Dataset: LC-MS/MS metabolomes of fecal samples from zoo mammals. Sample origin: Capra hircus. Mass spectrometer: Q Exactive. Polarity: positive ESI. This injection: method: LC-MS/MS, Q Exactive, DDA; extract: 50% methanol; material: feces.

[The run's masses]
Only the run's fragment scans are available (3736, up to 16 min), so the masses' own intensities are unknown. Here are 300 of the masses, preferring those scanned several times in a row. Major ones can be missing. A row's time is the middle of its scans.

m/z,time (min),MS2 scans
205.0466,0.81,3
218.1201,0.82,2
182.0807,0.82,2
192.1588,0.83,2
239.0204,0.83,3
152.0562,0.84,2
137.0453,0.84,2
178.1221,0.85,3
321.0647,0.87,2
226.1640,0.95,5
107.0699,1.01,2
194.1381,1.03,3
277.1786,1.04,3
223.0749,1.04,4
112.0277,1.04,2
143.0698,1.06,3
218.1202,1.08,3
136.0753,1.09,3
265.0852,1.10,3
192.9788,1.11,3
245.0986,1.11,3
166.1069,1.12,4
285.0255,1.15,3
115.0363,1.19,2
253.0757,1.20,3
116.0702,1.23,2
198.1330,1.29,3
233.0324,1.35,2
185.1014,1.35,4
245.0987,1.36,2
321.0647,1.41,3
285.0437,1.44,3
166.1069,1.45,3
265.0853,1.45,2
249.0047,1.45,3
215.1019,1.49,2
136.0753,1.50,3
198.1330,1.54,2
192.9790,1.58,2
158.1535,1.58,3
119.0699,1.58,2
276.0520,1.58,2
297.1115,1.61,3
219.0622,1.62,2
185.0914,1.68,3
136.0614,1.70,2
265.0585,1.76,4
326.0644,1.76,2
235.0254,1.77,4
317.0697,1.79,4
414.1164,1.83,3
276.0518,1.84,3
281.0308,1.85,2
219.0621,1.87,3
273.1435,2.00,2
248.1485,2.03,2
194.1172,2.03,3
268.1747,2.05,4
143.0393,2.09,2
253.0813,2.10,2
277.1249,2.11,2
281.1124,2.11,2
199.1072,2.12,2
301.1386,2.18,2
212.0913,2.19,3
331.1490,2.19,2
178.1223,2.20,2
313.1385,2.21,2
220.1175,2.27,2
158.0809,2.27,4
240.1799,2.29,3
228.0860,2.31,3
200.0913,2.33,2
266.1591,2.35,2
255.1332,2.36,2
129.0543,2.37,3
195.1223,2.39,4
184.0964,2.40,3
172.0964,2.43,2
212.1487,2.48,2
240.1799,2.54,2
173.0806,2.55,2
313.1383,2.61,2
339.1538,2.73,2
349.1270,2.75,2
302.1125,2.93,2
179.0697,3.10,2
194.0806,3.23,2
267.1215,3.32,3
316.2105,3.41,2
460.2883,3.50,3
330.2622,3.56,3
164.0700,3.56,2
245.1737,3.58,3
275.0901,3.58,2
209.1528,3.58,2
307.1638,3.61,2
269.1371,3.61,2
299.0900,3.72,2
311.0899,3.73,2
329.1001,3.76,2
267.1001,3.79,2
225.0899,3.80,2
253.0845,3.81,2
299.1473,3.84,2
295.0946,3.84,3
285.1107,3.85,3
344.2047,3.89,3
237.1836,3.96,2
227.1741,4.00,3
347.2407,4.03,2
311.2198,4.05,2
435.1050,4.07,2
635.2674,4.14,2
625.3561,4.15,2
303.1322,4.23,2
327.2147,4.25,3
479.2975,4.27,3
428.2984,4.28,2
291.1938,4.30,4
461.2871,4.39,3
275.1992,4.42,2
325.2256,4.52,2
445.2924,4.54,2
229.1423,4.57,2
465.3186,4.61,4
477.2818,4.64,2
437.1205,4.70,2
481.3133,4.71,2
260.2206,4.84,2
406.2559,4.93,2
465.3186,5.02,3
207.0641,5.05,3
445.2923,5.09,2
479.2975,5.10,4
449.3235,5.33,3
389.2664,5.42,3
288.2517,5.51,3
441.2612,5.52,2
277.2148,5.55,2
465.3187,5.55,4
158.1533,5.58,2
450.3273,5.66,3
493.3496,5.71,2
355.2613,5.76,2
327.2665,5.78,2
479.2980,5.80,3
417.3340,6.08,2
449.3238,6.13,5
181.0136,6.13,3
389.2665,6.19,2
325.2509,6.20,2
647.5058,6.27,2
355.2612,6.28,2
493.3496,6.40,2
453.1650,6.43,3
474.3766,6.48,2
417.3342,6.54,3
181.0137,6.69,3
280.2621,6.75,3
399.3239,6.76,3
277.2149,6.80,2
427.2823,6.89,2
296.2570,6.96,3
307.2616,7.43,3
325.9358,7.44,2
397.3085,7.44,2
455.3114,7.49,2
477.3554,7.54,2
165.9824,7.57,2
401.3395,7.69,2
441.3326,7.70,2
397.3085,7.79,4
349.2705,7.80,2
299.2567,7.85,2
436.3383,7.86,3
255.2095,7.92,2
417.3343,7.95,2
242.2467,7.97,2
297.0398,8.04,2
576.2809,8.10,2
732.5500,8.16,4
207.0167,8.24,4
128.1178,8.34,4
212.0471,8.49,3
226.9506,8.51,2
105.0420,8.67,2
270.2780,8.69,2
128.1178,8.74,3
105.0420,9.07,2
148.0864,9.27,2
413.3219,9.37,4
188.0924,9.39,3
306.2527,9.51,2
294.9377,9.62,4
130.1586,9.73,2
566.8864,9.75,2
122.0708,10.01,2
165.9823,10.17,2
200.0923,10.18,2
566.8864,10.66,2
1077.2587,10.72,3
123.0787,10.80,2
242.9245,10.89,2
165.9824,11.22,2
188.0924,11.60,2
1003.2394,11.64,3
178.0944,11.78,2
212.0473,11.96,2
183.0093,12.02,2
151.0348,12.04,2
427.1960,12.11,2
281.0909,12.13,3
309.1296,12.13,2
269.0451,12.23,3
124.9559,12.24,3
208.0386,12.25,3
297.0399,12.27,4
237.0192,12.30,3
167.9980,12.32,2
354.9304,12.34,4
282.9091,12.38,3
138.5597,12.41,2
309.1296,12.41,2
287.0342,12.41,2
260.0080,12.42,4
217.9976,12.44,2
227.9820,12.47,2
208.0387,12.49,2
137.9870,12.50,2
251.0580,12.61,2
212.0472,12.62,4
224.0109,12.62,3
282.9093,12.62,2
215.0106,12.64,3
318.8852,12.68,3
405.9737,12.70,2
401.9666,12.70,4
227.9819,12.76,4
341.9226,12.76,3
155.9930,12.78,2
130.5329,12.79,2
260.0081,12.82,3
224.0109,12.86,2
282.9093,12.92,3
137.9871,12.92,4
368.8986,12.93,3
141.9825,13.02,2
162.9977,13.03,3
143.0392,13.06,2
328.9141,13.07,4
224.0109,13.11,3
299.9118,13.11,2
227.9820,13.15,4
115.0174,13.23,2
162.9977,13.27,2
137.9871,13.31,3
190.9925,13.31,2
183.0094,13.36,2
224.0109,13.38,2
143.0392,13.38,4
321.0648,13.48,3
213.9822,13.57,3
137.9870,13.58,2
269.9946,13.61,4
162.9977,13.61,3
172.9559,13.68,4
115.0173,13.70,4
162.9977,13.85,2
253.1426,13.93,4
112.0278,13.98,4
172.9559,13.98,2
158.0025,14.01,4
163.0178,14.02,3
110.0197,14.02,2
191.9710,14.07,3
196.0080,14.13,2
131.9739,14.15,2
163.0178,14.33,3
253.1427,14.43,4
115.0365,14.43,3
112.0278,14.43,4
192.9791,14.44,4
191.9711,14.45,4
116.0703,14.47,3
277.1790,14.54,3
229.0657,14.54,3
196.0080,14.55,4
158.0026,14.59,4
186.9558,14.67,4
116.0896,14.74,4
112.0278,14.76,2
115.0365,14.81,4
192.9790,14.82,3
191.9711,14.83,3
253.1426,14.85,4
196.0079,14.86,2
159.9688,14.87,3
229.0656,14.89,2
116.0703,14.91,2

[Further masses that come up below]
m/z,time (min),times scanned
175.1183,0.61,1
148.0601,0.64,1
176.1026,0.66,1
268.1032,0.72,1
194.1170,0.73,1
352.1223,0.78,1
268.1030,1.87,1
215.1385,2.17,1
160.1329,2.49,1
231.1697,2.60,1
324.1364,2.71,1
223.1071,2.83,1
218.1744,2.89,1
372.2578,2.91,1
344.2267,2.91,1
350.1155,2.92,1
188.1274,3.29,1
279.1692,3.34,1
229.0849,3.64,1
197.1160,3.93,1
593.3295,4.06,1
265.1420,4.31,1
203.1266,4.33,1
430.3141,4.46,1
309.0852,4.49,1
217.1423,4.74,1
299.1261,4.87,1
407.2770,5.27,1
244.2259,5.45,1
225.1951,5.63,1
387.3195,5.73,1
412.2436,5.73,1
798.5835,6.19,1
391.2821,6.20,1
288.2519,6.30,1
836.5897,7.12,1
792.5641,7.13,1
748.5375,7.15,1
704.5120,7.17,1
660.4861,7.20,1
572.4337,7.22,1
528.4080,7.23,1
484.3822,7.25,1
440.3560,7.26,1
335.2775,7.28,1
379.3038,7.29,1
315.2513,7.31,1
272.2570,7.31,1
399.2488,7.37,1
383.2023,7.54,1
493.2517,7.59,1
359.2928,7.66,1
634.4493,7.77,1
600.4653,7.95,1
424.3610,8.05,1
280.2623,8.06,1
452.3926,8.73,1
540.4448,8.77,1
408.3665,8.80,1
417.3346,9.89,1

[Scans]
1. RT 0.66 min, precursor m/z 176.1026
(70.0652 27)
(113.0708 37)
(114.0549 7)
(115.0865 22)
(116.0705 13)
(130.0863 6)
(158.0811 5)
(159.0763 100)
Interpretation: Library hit: Citrulline; C6H13N3O3; [M+H]+; NC(=O)NCCCC(N)C(=O)O.
Annotated peaks: m/z 159.0763 C6H11N2O3+ (NH3 lost); m/z 116.0705 C5H10NO2+ from *CCCC(N)C(=O)O; m/z 115.0865 C5H11N2O+ (CH3NO2 lost); m/z 114.0549 C5H8NO2+ (CH6N2O lost); m/z 113.0708 C5H9N2O+ (CH5NO2 lost); m/z 70.0652 C4H8N+

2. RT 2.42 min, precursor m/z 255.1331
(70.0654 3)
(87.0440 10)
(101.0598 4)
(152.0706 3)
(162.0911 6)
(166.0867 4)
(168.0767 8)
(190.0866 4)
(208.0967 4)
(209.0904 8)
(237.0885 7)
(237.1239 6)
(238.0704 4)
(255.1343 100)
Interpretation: Tentatively pyrraline, NC(CCCCn1c(C=O)ccc1CO)C(=O)O (C12H18N2O4, [M+H]+). A better scan would help confirm this. Estimated probability 0.59.
Annotated peaks: m/z 255.1343 precursor; m/z 237.1239 C12H17N2O3+ (H2O lost); m/z 208.0967 C11H14NO3+ (CH5NO lost); m/z 190.0866 C11H12NO2+; m/z 166.0867 C9H12NO2+ (C3H7NO2 lost); m/z 162.0911 C10H12NO+ (C2H7NO3 lost); m/z 152.0706 C8H10NO2+; m/z 101.0598 C5H9O2+; m/z 87.0440 C4H7O2+; m/z 70.0654 C4H8N+
Candidates for C12H18N2O4 [M+H]+, with the chance of each: pyrraline, NC(CCCCn1c(C=O)ccc1CO)C(=O)O 59%; NC(CCCCc1cc(CO)[nH]c1C=O)C(=O)O 3%; not listed 38%

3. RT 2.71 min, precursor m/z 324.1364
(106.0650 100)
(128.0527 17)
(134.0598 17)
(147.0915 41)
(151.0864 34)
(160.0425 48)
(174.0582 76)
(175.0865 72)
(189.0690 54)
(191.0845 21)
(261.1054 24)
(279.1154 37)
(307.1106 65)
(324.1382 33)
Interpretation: Likely CC1(C)SC(CNC(=O)C(N)c2ccccc2)NC1C(=O)O (C15H21N3O3S, [M+H]+). Estimated probability 0.71.
Annotated peaks: m/z 324.1382 precursor; m/z 307.1106 C15H19N2O3S+ (NH3 lost); m/z 279.1154 C14H19N2O2S+ (CH3NO lost); m/z 261.1054 C14H17N2OS+ (CH5NO2 lost); m/z 191.0845 C7H15N2O2S+ from *NCC1NC(C(=O)O)C(C)(C)S1; m/z 189.0690 C7H13N2O2S+ from *NCC1NC(C(=O)O)C(C)(C)S1; m/z 175.0865 C10H11N2O+; m/z 174.0582 C7H12NO2S+ from *CC1NC(C(=O)O)C(C)(C)S1; m/z 160.0425 C6H10NO2S+ from *C1NC(C(=O)O)C(C)(C)S1; m/z 151.0864 C8H11N2O+ from *NC(=O)C(N)c1ccccc1; m/z 147.0915 C9H11N2+; m/z 134.0598 C8H8NO+ from *C(=O)C(N)c1ccccc1; m/z 128.0527 C6H10NS+; m/z 106.0650 C7H8N+ from *C(N)c1ccccc1
Candidates for C15H21N3O3S [M+H]+, with the chance of each: CC1(C)SC(CNC(=O)C(N)c2ccccc2)NC1C(=O)O 71%; not listed 29%

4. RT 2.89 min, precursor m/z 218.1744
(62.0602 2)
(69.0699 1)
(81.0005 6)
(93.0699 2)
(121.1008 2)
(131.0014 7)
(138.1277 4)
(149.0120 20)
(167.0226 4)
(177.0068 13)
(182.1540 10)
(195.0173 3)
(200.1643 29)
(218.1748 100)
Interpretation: Tentatively 9-(2-hydroxyethylamino)nonanoic acid, O=C(O)CCCCCCCCNCCO (C11H23NO3, [M+H]+).

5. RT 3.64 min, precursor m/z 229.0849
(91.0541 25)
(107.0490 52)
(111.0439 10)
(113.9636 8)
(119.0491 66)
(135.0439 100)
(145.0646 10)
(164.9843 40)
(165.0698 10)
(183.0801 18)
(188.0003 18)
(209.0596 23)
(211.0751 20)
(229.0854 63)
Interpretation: Level 3: C14H12O3 | [M+H]+ | Resveratrol or isomer | Oc1ccc(C=Cc2cc(O)cc(O)c2)cc1.
Annotated peaks: m/z 229.0854 precursor; m/z 211.0751 C14H11O2+ (H2O lost); m/z 183.0801 C13H11O+ (CH2O2 lost); m/z 165.0698 C13H9+ (CH2O2 + H2O lost); m/z 145.0646 C10H9O+ (C4H4O2 lost); m/z 135.0439 C8H7O2+ (C6H6O lost); m/z 119.0491 C8H7O+; m/z 111.0439 C6H7O2+; m/z 107.0490 C7H7O+; m/z 91.0541 C7H7+

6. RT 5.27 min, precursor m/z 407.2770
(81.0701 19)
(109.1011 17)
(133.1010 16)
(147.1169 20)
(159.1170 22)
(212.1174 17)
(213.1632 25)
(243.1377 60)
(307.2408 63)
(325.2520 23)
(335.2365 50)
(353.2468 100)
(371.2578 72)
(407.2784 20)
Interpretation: Putatively 3-alpha-7-beta-12-keto (C24H38O5, [M+H]+): C12CC(O)CCC1(C)C1CC(=O)C3(C)C(C(C)CCC(=O)O)CCC3C1C(O)C2 Isomers are not excluded.
Annotated peaks: m/z 407.2784 precursor; m/z 371.2578 C24H35O3+ (2 H2O lost); m/z 353.2468 C24H33O2+ (3 H2O lost); m/z 335.2365 C24H31O+; m/z 325.2520 C23H33O+; m/z 307.2408 C23H31+; m/z 213.1632 C16H21+; m/z 159.1170 C12H15+; m/z 147.1169 C11H15+; m/z 133.1010 C10H13+; m/z 109.1011 C8H13+; m/z 81.0701 C6H9+

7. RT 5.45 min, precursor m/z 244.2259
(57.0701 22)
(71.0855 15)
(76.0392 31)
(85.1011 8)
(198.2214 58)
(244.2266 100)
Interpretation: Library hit: CCCCCCCCCCCCNCC(=O)O; C14H29NO2; [M+H]+. The spectrum does not place double bonds or branches.
Annotated peaks: m/z 244.2266 precursor; m/z 198.2214 C13H28N+ (CH2O2 lost); m/z 85.1011 C6H13+; m/z 76.0392 C2H6NO2+; m/z 71.0855 C5H11+; m/z 57.0701 C4H9+

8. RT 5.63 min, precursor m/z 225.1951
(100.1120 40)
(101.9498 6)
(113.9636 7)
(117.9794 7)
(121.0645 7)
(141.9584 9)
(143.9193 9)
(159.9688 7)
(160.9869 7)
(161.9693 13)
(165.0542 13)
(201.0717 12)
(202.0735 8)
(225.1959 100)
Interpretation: Tentatively Dicyclohexylurea, O=C(NC1CCCCC1)NC1CCCCC1 (C13H24N2O, [M+H]+).

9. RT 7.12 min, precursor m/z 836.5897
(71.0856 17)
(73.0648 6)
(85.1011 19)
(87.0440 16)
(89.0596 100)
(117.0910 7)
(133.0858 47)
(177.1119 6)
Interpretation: [M+NH4]+ of C40H82O16; a weak lead is CCCCCCCCCCOCCOCCOCCOCCOCCOCCOCCOCCOCCOCCOCCOCCOCCOCCOCCO or something close to it. Estimated probability 0.52. Likely class: Organooxygen compounds.
Annotated peaks: m/z 177.1119 C8H17O4+; m/z 133.0858 C6H13O3+; m/z 117.0910 C6H13O2+; m/z 89.0596 C4H9O2+; m/z 87.0440 C4H7O2+; m/z 85.1011 C6H13+; m/z 73.0648 C4H9O+; m/z 71.0856 C5H11+
Candidates for C40H82O16 [M+NH4]+, with the chance of each: CCCCCCCCCCOCCOCCOCCOCCOCCOCCOCCOCCOCCOCCOCCOCCOCCOCCOCCO 43%; not listed 57%

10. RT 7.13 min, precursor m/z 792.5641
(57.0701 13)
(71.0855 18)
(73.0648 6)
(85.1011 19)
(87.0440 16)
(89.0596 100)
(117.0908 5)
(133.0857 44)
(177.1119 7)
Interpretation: Likely CCCCCCCCCCOCCOCCOCCOCCOCCOCCOCCOCCOCCOCCOCCOCCOCCOCCO or a close isomer (C38H78O15, [M+NH4]+). Estimated probability 0.71.
Annotated peaks: m/z 177.1119 C8H17O4+; m/z 133.0857 C6H13O3+; m/z 117.0908 C6H13O2+; m/z 89.0596 C4H9O2+; m/z 87.0440 C4H7O2+; m/z 85.1011 C6H13+; m/z 73.0648 C4H9O+; m/z 71.0855 C5H11+; m/z 57.0701 C4H9+

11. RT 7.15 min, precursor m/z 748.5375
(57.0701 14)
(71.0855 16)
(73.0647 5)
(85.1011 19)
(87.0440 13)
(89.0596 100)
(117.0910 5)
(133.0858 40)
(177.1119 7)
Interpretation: [M+NH4]+ of C36H74O14; a weak lead is CCCCCCCCCCOCCOCCOCCOCCOCCOCCOCCOCCOCCOCCOCCOCCOCCO or something close to it. Estimated probability 0.61. Likely class: Organooxygen compounds.
Annotated peaks: m/z 177.1119 C8H17O4+; m/z 133.0858 C6H13O3+; m/z 117.0910 C6H13O2+; m/z 89.0596 C4H9O2+; m/z 87.0440 C4H7O2+; m/z 85.1011 C6H13+; m/z 73.0647 C4H9O+; m/z 71.0855 C5H11+; m/z 57.0701 C4H9+

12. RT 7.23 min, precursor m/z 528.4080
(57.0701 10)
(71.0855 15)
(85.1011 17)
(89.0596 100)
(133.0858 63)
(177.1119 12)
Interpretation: Likely CCCCCCCCCCOCCOCCOCCOCCOCCOCCOCCOCCO or a close isomer (C26H54O9, [M+NH4]+). Estimated probability 0.71.
Annotated peaks: m/z 177.1119 C8H17O4+; m/z 133.0858 C6H13O3+; m/z 89.0596 C4H9O2+; m/z 85.1011 C6H13+; m/z 71.0855 C5H11+; m/z 57.0701 C4H9+

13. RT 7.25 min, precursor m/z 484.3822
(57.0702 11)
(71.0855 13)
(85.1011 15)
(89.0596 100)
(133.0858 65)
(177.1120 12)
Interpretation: [M+NH4]+ of C24H50O8; a weak lead is CCCCCCCCCCOCCOCCOCCOCCOCCOCCOCCO or something close to it. Estimated probability 0.67.
Annotated peaks: m/z 177.1120 C8H17O4+; m/z 133.0858 C6H13O3+; m/z 89.0596 C4H9O2+; m/z 85.1011 C6H13+; m/z 71.0855 C5H11+; m/z 57.0702 C4H9+

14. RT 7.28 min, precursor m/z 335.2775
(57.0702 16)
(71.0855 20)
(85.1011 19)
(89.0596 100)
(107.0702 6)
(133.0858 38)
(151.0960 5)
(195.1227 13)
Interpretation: [M+H]+ of C18H38O5; a weak lead is 2-[2-[2-(2-decoxyethoxy)ethoxy]ethoxy]ethanol, CCCCCCCCCCOCCOCCOCCOCCO or something close to it. Estimated probability 0.70. Likely class: Organooxygen compounds.
Annotated peaks: m/z 195.1227 C8H19O5+; m/z 151.0960 C6H15O4+; m/z 107.0702 C4H11O3+; m/z 85.1011 C6H13+; m/z 71.0855 C5H11+; m/z 57.0702 C4H9+

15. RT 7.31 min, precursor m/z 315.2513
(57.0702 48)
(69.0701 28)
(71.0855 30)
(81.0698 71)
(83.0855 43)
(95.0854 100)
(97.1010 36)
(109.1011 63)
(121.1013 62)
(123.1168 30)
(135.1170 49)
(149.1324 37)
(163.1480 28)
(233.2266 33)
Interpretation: [M+H]+ of C18H34O4; a weak lead is Octadecanedioic acid, O=C(O)CCCCCCCCCCCCCCCCC(=O)O or something close to it. Estimated probability 0.60.
Annotated peaks: m/z 233.2266 C17H29+; m/z 163.1480 C12H19+; m/z 149.1324 C11H17+; m/z 135.1170 C10H15+; m/z 123.1168 C9H15+; m/z 121.1013 C9H13+; m/z 109.1011 C8H13+; m/z 97.1010 C7H13+; m/z 95.0854 C7H11+; m/z 83.0855 C6H11+; m/z 81.0698 C6H9+; m/z 71.0855 C5H11+; m/z 69.0701 C5H9+; m/z 57.0702 C4H9+

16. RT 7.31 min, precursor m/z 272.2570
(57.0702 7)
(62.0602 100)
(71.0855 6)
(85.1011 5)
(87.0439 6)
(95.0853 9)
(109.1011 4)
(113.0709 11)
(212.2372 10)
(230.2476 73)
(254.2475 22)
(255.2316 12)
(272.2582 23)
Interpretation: NAE 14:0, C16H33NO2, [M+H]+; N-acylethanolamine by its class-specific fragments.
Annotated peaks: m/z 272.2582 precursor; m/z 255.2316 C16H31O2+ (NH3 lost); m/z 254.2475 C16H32NO+ (H2O lost); m/z 230.2476 C14H32NO+ (C2H2O lost); m/z 212.2372 C14H30N+ (C2H4O2 lost); m/z 109.1011 C8H13+; m/z 95.0853 C7H11+; m/z 87.0439 C4H7O2+; m/z 85.1011 C6H13+; m/z 71.0855 C5H11+; m/z 62.0602 C2H8NO+; m/z 57.0702 C4H9+

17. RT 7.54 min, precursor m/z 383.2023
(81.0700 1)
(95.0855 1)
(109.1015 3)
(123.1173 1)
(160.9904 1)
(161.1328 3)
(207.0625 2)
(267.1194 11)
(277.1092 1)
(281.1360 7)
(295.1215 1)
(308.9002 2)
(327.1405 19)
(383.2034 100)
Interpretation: Tentatively Tributyl citrate, CCCCOC(=O)CC(O)(CC(=O)OCCCC)C(=O)OCCCC (C18H32O7, [M+Na]+). Estimated probability 0.68.
Annotated peaks: m/z 383.2034 precursor; m/z 327.1405 C14H24NaO7+ (C4H8 lost); m/z 281.1360 C13H22NaO5+; m/z 267.1194 C12H20NaO5+; m/z 207.0625 C9H12NaO4+; m/z 161.1328 C12H17+; m/z 123.1173 C9H15+; m/z 109.1015 C8H13+; m/z 95.0855 C7H11+; m/z 81.0700 C6H9+
Candidates for C18H32O7 [M+Na]+, with the chance of each: Tributyl citrate, CCCCOC(=O)CC(O)(CC(=O)OCCCC)C(=O)OCCCC 68%; tris(2-methylpropyl) 2-hydroxypropane-1,2,3-tricarboxylate, CC(C)COC(=O)CC(O)(CC(=O)OCC(C)C)C(=O)OCC(C)C 12%; CCCCOC(=O)CC(CCCC)(OCC(=O)O)C(=O)OCCCC 3%; not listed 17%

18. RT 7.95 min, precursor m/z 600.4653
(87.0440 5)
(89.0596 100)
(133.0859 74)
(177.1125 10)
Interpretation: Likely Polidocanol, CCCCCCCCCCCCOCCOCCOCCOCCOCCOCCOCCOCCOCCO or a close isomer (C30H62O10, [M+NH4]+). Estimated probability 0.88.
Annotated peaks: m/z 177.1125 C8H17O4+; m/z 133.0859 C6H13O3+; m/z 89.0596 C4H9O2+; m/z 87.0440 C4H7O2+

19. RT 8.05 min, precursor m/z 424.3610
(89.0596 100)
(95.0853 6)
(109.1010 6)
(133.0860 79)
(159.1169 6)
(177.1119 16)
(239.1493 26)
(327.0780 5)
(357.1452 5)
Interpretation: Likely Laureth-5, CCCCCCCCCCCCOCCOCCOCCOCCOCCO or a close isomer (C22H46O6, [M+NH4]+). Estimated probability 0.77.
Annotated peaks: m/z 239.1493 C10H23O6+; m/z 159.1169 C12H15+; m/z 109.1010 C8H13+; m/z 95.0853 C7H11+

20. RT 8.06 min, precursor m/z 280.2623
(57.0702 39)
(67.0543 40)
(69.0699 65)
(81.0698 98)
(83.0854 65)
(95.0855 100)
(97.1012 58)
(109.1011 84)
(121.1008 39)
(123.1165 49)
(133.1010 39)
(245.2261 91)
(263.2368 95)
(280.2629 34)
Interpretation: A weak lead: FA 18:2 amide, C18H33NO, [M+H]+. Estimated probability 0.66.
Annotated peaks: m/z 280.2629 precursor; m/z 263.2368 C18H31O+ (NH3 lost); m/z 245.2261 C18H29+ (H2O + NH3 lost); m/z 133.1010 C10H13+; m/z 123.1165 C9H15+; m/z 121.1008 C9H13+; m/z 109.1011 C8H13+; m/z 97.1012 C7H13+; m/z 95.0855 C7H11+; m/z 83.0854 C6H11+; m/z 81.0698 C6H9+; m/z 69.0699 C5H9+; m/z 67.0543 C5H7+; m/z 57.0702 C4H9+

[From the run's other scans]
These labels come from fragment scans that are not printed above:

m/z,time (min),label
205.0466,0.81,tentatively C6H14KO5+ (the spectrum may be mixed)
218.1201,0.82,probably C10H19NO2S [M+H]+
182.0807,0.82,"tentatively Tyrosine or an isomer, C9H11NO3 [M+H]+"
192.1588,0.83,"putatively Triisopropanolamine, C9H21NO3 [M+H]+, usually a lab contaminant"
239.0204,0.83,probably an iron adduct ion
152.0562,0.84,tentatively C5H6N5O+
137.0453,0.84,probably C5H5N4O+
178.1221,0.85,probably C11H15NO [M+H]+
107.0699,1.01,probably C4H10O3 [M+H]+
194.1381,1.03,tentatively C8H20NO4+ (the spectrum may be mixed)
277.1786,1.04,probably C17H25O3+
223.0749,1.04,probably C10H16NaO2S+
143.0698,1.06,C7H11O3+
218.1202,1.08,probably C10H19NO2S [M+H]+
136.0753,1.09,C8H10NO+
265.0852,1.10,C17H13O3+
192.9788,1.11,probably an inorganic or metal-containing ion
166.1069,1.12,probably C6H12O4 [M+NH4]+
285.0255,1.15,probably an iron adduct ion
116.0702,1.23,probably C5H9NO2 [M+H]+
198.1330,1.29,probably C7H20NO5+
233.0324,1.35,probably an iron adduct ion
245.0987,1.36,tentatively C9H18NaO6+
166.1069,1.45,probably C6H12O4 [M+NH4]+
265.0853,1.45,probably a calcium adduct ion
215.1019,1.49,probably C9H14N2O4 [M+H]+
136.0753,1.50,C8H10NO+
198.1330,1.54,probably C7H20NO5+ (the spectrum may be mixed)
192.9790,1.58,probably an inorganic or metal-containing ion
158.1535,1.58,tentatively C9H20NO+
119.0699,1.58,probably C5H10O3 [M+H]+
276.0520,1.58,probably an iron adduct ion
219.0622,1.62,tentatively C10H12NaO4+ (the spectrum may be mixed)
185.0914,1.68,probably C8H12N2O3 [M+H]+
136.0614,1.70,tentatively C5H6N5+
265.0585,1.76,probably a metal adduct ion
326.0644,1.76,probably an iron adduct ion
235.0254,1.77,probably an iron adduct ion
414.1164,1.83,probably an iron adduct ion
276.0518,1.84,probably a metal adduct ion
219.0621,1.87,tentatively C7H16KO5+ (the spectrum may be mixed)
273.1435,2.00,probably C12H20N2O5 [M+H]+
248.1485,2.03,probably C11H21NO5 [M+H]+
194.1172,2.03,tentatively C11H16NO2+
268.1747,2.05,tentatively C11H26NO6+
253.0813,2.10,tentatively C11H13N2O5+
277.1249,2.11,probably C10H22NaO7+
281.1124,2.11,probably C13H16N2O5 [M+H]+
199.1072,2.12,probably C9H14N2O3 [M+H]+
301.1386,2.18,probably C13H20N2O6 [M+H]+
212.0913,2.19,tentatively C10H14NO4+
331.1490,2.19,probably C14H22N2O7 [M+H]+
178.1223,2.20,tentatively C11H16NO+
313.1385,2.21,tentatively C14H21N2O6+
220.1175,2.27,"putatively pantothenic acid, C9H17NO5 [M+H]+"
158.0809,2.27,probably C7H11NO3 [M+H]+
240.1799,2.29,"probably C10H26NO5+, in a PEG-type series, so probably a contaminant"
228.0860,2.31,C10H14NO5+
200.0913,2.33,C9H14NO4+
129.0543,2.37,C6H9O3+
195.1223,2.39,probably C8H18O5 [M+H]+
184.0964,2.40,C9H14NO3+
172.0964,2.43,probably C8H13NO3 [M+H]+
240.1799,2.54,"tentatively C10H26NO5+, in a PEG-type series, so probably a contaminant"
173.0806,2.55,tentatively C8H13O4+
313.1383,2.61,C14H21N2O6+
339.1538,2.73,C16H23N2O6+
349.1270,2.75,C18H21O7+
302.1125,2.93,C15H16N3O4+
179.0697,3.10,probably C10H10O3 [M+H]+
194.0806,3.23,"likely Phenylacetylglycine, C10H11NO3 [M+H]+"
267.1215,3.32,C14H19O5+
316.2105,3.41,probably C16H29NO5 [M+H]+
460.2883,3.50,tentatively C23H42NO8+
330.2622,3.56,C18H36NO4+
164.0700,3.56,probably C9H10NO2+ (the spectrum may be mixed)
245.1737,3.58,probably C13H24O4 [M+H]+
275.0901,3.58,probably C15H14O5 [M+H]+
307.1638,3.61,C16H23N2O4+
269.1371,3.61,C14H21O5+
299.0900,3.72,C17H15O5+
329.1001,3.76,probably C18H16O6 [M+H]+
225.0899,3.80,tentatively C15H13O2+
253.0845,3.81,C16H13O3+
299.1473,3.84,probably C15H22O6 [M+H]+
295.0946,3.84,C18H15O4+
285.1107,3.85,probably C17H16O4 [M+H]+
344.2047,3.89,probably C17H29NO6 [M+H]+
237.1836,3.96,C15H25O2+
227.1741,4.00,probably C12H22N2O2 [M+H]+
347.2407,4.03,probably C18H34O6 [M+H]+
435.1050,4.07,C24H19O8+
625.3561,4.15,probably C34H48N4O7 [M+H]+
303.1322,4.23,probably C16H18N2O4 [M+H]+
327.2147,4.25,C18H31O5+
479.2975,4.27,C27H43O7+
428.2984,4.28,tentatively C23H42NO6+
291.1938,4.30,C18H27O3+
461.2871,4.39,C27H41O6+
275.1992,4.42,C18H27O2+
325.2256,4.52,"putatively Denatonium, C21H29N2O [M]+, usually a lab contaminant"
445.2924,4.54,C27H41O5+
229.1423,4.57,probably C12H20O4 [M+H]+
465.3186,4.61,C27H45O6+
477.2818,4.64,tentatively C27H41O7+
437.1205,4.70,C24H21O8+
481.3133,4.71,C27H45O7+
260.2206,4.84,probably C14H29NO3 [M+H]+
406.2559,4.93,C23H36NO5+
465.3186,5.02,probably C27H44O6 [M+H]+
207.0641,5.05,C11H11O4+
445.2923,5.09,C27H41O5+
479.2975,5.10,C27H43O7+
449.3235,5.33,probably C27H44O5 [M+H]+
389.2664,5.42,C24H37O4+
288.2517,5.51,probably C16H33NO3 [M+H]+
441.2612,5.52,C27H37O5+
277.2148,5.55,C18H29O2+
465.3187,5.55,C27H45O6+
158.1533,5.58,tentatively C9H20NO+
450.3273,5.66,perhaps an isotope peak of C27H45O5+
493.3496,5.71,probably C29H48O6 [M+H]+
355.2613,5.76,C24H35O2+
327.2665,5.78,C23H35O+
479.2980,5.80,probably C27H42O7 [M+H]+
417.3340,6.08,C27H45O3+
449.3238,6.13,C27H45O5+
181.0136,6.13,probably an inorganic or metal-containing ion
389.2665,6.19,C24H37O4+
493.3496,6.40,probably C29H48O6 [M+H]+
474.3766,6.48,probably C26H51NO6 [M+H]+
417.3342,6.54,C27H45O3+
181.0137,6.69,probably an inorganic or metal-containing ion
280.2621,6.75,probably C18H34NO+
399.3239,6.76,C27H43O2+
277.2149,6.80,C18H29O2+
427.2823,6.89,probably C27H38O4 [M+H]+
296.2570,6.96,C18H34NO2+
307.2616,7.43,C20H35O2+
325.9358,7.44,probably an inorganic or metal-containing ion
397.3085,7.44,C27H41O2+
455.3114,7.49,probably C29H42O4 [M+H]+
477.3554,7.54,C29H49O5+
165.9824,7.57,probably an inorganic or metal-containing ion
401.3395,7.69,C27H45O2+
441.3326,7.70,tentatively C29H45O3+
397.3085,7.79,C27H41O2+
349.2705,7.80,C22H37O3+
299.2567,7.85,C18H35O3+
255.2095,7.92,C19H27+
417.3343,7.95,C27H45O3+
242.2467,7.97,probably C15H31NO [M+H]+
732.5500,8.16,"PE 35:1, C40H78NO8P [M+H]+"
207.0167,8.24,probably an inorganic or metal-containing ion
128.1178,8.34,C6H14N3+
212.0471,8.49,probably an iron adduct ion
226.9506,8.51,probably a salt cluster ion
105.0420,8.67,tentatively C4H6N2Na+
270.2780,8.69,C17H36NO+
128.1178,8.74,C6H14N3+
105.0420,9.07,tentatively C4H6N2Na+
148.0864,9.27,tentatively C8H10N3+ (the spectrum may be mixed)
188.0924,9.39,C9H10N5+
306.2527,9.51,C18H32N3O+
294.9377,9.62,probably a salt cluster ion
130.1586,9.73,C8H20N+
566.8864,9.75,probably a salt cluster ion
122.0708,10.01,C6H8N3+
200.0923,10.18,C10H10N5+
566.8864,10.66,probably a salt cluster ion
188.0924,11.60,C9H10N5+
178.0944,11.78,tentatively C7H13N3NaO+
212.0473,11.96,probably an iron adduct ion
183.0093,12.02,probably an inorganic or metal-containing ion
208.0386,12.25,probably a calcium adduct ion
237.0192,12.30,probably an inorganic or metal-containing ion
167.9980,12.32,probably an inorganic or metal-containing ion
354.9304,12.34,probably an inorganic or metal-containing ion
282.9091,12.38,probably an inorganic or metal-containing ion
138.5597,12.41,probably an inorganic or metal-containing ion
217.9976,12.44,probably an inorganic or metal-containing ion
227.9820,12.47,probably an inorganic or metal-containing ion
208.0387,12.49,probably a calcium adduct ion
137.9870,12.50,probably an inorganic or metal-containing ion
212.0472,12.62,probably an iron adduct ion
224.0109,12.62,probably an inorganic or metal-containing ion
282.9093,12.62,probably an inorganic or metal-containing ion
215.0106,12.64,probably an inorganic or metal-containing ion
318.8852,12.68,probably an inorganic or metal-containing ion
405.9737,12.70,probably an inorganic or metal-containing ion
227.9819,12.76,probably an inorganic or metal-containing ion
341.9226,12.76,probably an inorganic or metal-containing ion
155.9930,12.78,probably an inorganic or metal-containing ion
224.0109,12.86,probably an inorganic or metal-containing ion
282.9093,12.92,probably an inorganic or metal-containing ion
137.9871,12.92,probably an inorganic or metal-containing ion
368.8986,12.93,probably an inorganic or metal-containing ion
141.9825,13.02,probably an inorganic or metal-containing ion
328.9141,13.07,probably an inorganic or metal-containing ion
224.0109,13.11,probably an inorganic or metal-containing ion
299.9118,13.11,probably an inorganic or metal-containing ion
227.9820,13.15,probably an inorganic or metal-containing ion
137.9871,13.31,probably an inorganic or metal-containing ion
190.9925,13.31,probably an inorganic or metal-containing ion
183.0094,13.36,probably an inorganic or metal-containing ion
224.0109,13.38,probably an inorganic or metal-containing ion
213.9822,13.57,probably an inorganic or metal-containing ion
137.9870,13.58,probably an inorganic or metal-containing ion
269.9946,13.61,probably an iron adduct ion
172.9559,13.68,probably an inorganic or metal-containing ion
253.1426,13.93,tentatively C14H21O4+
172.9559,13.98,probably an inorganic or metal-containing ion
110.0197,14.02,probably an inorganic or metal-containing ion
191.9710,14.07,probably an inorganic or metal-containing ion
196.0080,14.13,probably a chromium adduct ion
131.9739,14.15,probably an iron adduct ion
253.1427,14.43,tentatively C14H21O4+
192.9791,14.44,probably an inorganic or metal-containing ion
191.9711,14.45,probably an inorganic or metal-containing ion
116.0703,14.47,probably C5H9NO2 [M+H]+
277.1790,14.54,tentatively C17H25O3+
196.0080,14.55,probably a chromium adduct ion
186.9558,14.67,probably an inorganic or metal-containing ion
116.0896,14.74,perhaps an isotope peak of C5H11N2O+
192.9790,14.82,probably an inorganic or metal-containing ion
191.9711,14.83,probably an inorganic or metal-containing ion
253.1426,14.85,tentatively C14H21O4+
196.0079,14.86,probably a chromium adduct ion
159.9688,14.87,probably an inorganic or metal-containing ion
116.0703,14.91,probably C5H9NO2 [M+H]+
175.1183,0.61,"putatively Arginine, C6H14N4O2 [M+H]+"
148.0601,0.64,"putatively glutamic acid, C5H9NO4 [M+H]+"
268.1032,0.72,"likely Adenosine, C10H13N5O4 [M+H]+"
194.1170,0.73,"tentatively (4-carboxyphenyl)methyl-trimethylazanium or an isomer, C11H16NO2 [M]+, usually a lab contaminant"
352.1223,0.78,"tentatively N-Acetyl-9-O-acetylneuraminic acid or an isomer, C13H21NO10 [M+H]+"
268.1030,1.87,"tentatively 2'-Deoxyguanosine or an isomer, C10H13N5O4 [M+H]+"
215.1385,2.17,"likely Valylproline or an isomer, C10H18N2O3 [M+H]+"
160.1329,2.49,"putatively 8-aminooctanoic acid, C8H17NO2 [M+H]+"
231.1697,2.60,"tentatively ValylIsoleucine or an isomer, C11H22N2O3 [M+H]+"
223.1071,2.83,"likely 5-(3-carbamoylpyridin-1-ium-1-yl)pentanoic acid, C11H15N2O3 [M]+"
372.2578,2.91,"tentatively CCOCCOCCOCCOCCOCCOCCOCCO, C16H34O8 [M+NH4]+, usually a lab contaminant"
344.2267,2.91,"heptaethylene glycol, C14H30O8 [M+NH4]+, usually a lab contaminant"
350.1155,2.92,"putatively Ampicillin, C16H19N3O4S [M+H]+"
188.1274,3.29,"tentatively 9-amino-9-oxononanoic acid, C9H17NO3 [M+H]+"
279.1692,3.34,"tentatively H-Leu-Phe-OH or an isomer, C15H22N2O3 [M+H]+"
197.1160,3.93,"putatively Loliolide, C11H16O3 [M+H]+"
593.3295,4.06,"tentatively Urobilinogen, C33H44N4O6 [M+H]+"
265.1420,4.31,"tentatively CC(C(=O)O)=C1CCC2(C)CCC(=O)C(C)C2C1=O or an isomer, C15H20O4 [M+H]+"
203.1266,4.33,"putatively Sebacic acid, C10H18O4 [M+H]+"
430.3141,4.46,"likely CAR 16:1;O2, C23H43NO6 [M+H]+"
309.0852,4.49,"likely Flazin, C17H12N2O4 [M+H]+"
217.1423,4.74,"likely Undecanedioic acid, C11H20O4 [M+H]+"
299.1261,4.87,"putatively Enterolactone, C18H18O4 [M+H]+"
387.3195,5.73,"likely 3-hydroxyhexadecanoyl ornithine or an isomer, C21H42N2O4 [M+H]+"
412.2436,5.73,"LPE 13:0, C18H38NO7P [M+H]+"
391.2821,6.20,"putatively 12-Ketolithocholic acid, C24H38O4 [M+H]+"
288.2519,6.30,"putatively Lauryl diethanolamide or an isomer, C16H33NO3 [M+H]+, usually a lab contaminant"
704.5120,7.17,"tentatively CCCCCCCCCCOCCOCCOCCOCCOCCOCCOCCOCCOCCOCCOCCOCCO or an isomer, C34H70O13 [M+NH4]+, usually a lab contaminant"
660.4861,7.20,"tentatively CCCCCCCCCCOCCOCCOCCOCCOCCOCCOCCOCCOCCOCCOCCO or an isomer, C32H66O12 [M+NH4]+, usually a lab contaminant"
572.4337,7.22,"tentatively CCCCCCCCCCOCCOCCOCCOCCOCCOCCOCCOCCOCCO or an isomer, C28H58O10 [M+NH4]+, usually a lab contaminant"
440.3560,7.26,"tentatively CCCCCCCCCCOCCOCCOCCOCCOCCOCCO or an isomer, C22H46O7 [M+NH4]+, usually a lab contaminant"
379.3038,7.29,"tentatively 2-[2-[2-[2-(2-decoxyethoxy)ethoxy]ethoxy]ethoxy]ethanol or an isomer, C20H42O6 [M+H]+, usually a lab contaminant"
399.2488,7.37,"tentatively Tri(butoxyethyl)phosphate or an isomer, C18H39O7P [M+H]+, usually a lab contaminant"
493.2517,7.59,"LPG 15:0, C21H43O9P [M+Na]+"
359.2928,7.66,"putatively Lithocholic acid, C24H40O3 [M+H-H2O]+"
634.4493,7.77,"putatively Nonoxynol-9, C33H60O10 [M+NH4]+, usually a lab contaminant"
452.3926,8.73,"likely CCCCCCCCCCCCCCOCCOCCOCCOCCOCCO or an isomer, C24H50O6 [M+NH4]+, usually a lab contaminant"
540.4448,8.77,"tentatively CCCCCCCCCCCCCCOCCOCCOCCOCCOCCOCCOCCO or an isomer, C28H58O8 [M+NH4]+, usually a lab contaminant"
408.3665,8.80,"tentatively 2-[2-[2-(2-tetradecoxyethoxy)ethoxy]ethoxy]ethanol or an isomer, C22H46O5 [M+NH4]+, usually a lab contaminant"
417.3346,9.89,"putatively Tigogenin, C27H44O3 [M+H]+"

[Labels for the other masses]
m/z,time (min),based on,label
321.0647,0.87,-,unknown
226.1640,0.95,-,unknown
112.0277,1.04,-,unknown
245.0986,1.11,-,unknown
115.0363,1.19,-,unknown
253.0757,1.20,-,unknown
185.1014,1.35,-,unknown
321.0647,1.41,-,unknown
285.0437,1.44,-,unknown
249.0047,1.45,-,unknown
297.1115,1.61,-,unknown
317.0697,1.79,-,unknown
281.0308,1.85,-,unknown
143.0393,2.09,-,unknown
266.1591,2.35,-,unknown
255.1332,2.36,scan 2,"tentatively pyrraline, C12H18N2O4 [M+H]+"
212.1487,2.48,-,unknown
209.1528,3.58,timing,probably [M+H-2H2O]+ of the molecule that gives 245.1737 (C13H24O4)
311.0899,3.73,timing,probably [M+H-H2O]+ of the molecule that gives 329.1001 (C18H16O6)
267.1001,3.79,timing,probably [M+H-H2O]+ of the molecule that gives 285.1107 (C17H16O4)
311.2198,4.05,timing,probably [M+H-2H2O]+ of the molecule that gives 347.2407 (C18H34O6)
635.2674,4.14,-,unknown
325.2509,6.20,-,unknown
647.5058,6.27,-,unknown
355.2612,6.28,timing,probably [M+H-2H2O]+ of the molecule that gives 391.2821 (putatively 12-Ketolithocholic acid)
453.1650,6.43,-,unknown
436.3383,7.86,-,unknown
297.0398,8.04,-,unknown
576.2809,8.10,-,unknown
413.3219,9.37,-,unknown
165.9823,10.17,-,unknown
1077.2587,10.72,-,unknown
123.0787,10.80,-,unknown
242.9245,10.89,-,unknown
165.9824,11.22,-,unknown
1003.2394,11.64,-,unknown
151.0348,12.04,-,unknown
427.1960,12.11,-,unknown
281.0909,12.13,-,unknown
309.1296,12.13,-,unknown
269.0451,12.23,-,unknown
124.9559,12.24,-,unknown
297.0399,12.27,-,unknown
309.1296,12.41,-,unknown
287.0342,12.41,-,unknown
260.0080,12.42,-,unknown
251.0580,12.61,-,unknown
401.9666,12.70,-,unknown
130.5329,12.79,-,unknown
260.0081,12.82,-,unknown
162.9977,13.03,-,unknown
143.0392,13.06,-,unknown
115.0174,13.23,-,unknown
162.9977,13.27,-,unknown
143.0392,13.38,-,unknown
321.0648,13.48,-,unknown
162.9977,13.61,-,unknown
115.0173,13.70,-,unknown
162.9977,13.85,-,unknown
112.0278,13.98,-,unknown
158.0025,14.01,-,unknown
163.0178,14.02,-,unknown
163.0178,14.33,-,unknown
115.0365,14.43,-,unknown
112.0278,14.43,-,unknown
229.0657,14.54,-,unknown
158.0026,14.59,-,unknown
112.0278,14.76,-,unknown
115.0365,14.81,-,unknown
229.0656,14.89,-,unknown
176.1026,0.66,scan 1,"putatively Citrulline, C6H13N3O3 [M+H]+"
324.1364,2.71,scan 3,"likely CC1(C)SC(CNC(=O)C(N)c2ccccc2)NC1C(=O)O, C15H21N3O3S [M+H]+"
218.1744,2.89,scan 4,"tentatively 9-(2-hydroxyethylamino)nonanoic acid, C11H23NO3 [M+H]+"
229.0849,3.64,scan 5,"tentatively Resveratrol or an isomer, C14H12O3 [M+H]+"
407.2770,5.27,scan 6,"putatively 3-alpha-7-beta-12-keto, C24H38O5 [M+H]+"
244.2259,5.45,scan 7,"putatively CCCCCCCCCCCCNCC(=O)O or an isomer, C14H29NO2 [M+H]+, usually a lab contaminant"
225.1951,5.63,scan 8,"tentatively Dicyclohexylurea, C13H24N2O [M+H]+, usually a lab contaminant"
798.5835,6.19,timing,probably [2M+NH4]+ of the molecule that gives 391.2821 (putatively 12-Ketolithocholic acid)
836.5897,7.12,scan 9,"tentatively CCCCCCCCCCOCCOCCOCCOCCOCCOCCOCCOCCOCCOCCOCCOCCOCCOCCOCCO or an isomer, C40H82O16 [M+NH4]+, usually a lab contaminant"
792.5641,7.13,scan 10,"likely CCCCCCCCCCOCCOCCOCCOCCOCCOCCOCCOCCOCCOCCOCCOCCOCCOCCO or an isomer, C38H78O15 [M+NH4]+, usually a lab contaminant"
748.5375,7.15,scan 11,"tentatively CCCCCCCCCCOCCOCCOCCOCCOCCOCCOCCOCCOCCOCCOCCOCCOCCO or an isomer, C36H74O14 [M+NH4]+, usually a lab contaminant"
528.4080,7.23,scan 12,"likely CCCCCCCCCCOCCOCCOCCOCCOCCOCCOCCOCCO or an isomer, C26H54O9 [M+NH4]+, usually a lab contaminant"
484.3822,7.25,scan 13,"tentatively CCCCCCCCCCOCCOCCOCCOCCOCCOCCOCCO or an isomer, C24H50O8 [M+NH4]+, usually a lab contaminant"
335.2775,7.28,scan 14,"tentatively 2-[2-[2-(2-decoxyethoxy)ethoxy]ethoxy]ethanol or an isomer, C18H38O5 [M+H]+, usually a lab contaminant"
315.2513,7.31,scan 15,"tentatively Octadecanedioic acid or an isomer, C18H34O4 [M+H]+"
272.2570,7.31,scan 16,"NAE 14:0, C16H33NO2 [M+H]+"
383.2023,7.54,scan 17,"tentatively Tributyl citrate, C18H32O7 [M+Na]+, usually a lab contaminant"
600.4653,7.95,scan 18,"likely Polidocanol or an isomer, C30H62O10 [M+NH4]+, usually a lab contaminant"
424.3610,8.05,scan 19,"likely Laureth-5 or an isomer, C22H46O6 [M+NH4]+, usually a lab contaminant"
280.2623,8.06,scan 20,"tentatively FA 18:2 amide, C18H33NO [M+H]+"

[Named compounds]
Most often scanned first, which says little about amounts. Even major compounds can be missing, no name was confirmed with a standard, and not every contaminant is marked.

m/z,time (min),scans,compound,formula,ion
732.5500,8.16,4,PE 35:1,C40H78NO8P,[M+H]+
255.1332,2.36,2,tentatively pyrraline,C12H18N2O4,[M+H]+
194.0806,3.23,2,likely Phenylacetylglycine,C10H11NO3,[M+H]+
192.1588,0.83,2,"putatively Triisopropanolamine, usually a lab contaminant",C9H21NO3,[M+H]+
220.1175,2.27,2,putatively pantothenic acid,C9H17NO5,[M+H]+
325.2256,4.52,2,"putatively Denatonium, usually a lab contaminant",C21H29N2O,[M]+
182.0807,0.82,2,tentatively Tyrosine or an isomer,C9H11NO3,[M+H]+
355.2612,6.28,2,putatively 12-Ketolithocholic acid,C24H38O4,probably [M+H-2H2O]+
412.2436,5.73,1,LPE 13:0,C18H38NO7P,[M+H]+
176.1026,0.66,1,putatively Citrulline,C6H13N3O3,[M+H]+
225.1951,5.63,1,"tentatively Dicyclohexylurea, usually a lab contaminant",C13H24N2O,[M+H]+
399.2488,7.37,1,"tentatively Tri(butoxyethyl)phosphate or an isomer, usually a lab contaminant",C18H39O7P,[M+H]+
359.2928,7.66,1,putatively Lithocholic acid,C24H40O3,[M+H-H2O]+
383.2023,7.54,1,"tentatively Tributyl citrate, usually a lab contaminant",C18H32O7,[M+Na]+
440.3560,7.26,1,"tentatively CCCCCCCCCCOCCOCCOCCOCCOCCOCCO or an isomer, usually a lab contaminant",C22H46O7,[M+NH4]+
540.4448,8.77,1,"tentatively CCCCCCCCCCCCCCOCCOCCOCCOCCOCCOCCOCCO or an isomer, usually a lab contaminant",C28H58O8,[M+NH4]+
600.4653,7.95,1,"likely Polidocanol or an isomer, usually a lab contaminant",C30H62O10,[M+NH4]+
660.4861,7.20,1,"tentatively CCCCCCCCCCOCCOCCOCCOCCOCCOCCOCCOCCOCCOCCOCCO or an isomer, usually a lab contaminant",C32H66O12,[M+NH4]+
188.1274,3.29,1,tentatively 9-amino-9-oxononanoic acid,C9H17NO3,[M+H]+
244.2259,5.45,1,"putatively CCCCCCCCCCCCNCC(=O)O or an isomer, usually a lab contaminant",C14H29NO2,[M+H]+
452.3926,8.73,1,"likely CCCCCCCCCCCCCCOCCOCCOCCOCCOCCO or an isomer, usually a lab contaminant",C24H50O6,[M+NH4]+
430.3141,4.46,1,likely CAR 16:1;O2,C23H43NO6,[M+H]+
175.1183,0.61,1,putatively Arginine,C6H14N4O2,[M+H]+
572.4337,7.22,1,"tentatively CCCCCCCCCCOCCOCCOCCOCCOCCOCCOCCOCCOCCO or an isomer, usually a lab contaminant",C28H58O10,[M+NH4]+
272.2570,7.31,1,NAE 14:0,C16H33NO2,[M+H]+
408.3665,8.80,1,"tentatively 2-[2-[2-(2-tetradecoxyethoxy)ethoxy]ethoxy]ethanol or an isomer, usually a lab contaminant",C22H46O5,[M+NH4]+
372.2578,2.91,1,"tentatively CCOCCOCCOCCOCCOCCOCCOCCO, usually a lab contaminant",C16H34O8,[M+NH4]+
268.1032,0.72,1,likely Adenosine,C10H13N5O4,[M+H]+
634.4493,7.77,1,"putatively Nonoxynol-9, usually a lab contaminant",C33H60O10,[M+NH4]+
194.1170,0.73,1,"tentatively (4-carboxyphenyl)methyl-trimethylazanium or an isomer, usually a lab contaminant",C11H16NO2,[M]+
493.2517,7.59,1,LPG 15:0,C21H43O9P,[M+Na]+
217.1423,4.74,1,likely Undecanedioic acid,C11H20O4,[M+H]+
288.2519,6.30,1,"putatively Lauryl diethanolamide or an isomer, usually a lab contaminant",C16H33NO3,[M+H]+
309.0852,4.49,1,likely Flazin,C17H12N2O4,[M+H]+
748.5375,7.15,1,"tentatively CCCCCCCCCCOCCOCCOCCOCCOCCOCCOCCOCCOCCOCCOCCOCCOCCO or an isomer, usually a lab contaminant",C36H74O14,[M+NH4]+
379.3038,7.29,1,"tentatively 2-[2-[2-[2-(2-decoxyethoxy)ethoxy]ethoxy]ethoxy]ethanol or an isomer, usually a lab contaminant",C20H42O6,[M+H]+
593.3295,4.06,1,tentatively Urobilinogen,C33H44N4O6,[M+H]+
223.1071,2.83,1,likely 5-(3-carbamoylpyridin-1-ium-1-yl)pentanoic acid,C11H15N2O3,[M]+
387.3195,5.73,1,likely 3-hydroxyhexadecanoyl ornithine or an isomer,C21H42N2O4,[M+H]+
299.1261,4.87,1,putatively Enterolactone,C18H18O4,[M+H]+
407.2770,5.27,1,putatively 3-alpha-7-beta-12-keto,C24H38O5,[M+H]+
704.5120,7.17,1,"tentatively CCCCCCCCCCOCCOCCOCCOCCOCCOCCOCCOCCOCCOCCOCCOCCO or an isomer, usually a lab contaminant",C34H70O13,[M+NH4]+
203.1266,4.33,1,putatively Sebacic acid,C10H18O4,[M+H]+
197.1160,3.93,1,putatively Loliolide,C11H16O3,[M+H]+
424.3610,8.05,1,"likely Laureth-5 or an isomer, usually a lab contaminant",C22H46O6,[M+NH4]+
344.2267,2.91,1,"heptaethylene glycol, usually a lab contaminant",C14H30O8,[M+NH4]+
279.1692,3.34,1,tentatively H-Leu-Phe-OH or an isomer,C15H22N2O3,[M+H]+
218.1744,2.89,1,tentatively 9-(2-hydroxyethylamino)nonanoic acid,C11H23NO3,[M+H]+
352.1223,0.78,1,tentatively N-Acetyl-9-O-acetylneuraminic acid or an isomer,C13H21NO10,[M+H]+
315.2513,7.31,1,tentatively Octadecanedioic acid or an isomer,C18H34O4,[M+H]+
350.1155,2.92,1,putatively Ampicillin,C16H19N3O4S,[M+H]+
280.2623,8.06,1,tentatively FA 18:2 amide,C18H33NO,[M+H]+
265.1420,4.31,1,tentatively CC(C(=O)O)=C1CCC2(C)CCC(=O)C(C)C2C1=O or an isomer,C15H20O4,[M+H]+
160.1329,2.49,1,putatively 8-aminooctanoic acid,C8H17NO2,[M+H]+
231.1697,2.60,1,tentatively ValylIsoleucine or an isomer,C11H22N2O3,[M+H]+
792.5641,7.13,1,"likely CCCCCCCCCCOCCOCCOCCOCCOCCOCCOCCOCCOCCOCCOCCOCCOCCOCCO or an isomer, usually a lab contaminant",C38H78O15,[M+NH4]+
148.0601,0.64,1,putatively glutamic acid,C5H9NO4,[M+H]+
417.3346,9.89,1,putatively Tigogenin,C27H44O3,[M+H]+
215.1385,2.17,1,likely Valylproline or an isomer,C10H18N2O3,[M+H]+
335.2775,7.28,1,"tentatively 2-[2-[2-(2-decoxyethoxy)ethoxy]ethoxy]ethanol or an isomer, usually a lab contaminant",C18H38O5,[M+H]+
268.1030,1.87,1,tentatively 2'-Deoxyguanosine or an isomer,C10H13N5O4,[M+H]+
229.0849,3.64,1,tentatively Resveratrol or an isomer,C14H12O3,[M+H]+
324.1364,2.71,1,likely CC1(C)SC(CNC(=O)C(N)c2ccccc2)NC1C(=O)O,C15H21N3O3S,[M+H]+
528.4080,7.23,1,"likely CCCCCCCCCCOCCOCCOCCOCCOCCOCCOCCOCCO or an isomer, usually a lab contaminant",C26H54O9,[M+NH4]+
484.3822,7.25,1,"tentatively CCCCCCCCCCOCCOCCOCCOCCOCCOCCOCCO or an isomer, usually a lab contaminant",C24H50O8,[M+NH4]+
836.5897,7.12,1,"tentatively CCCCCCCCCCOCCOCCOCCOCCOCCOCCOCCOCCOCCOCCOCCOCCOCCOCCOCCO or an isomer, usually a lab contaminant",C40H82O16,[M+NH4]+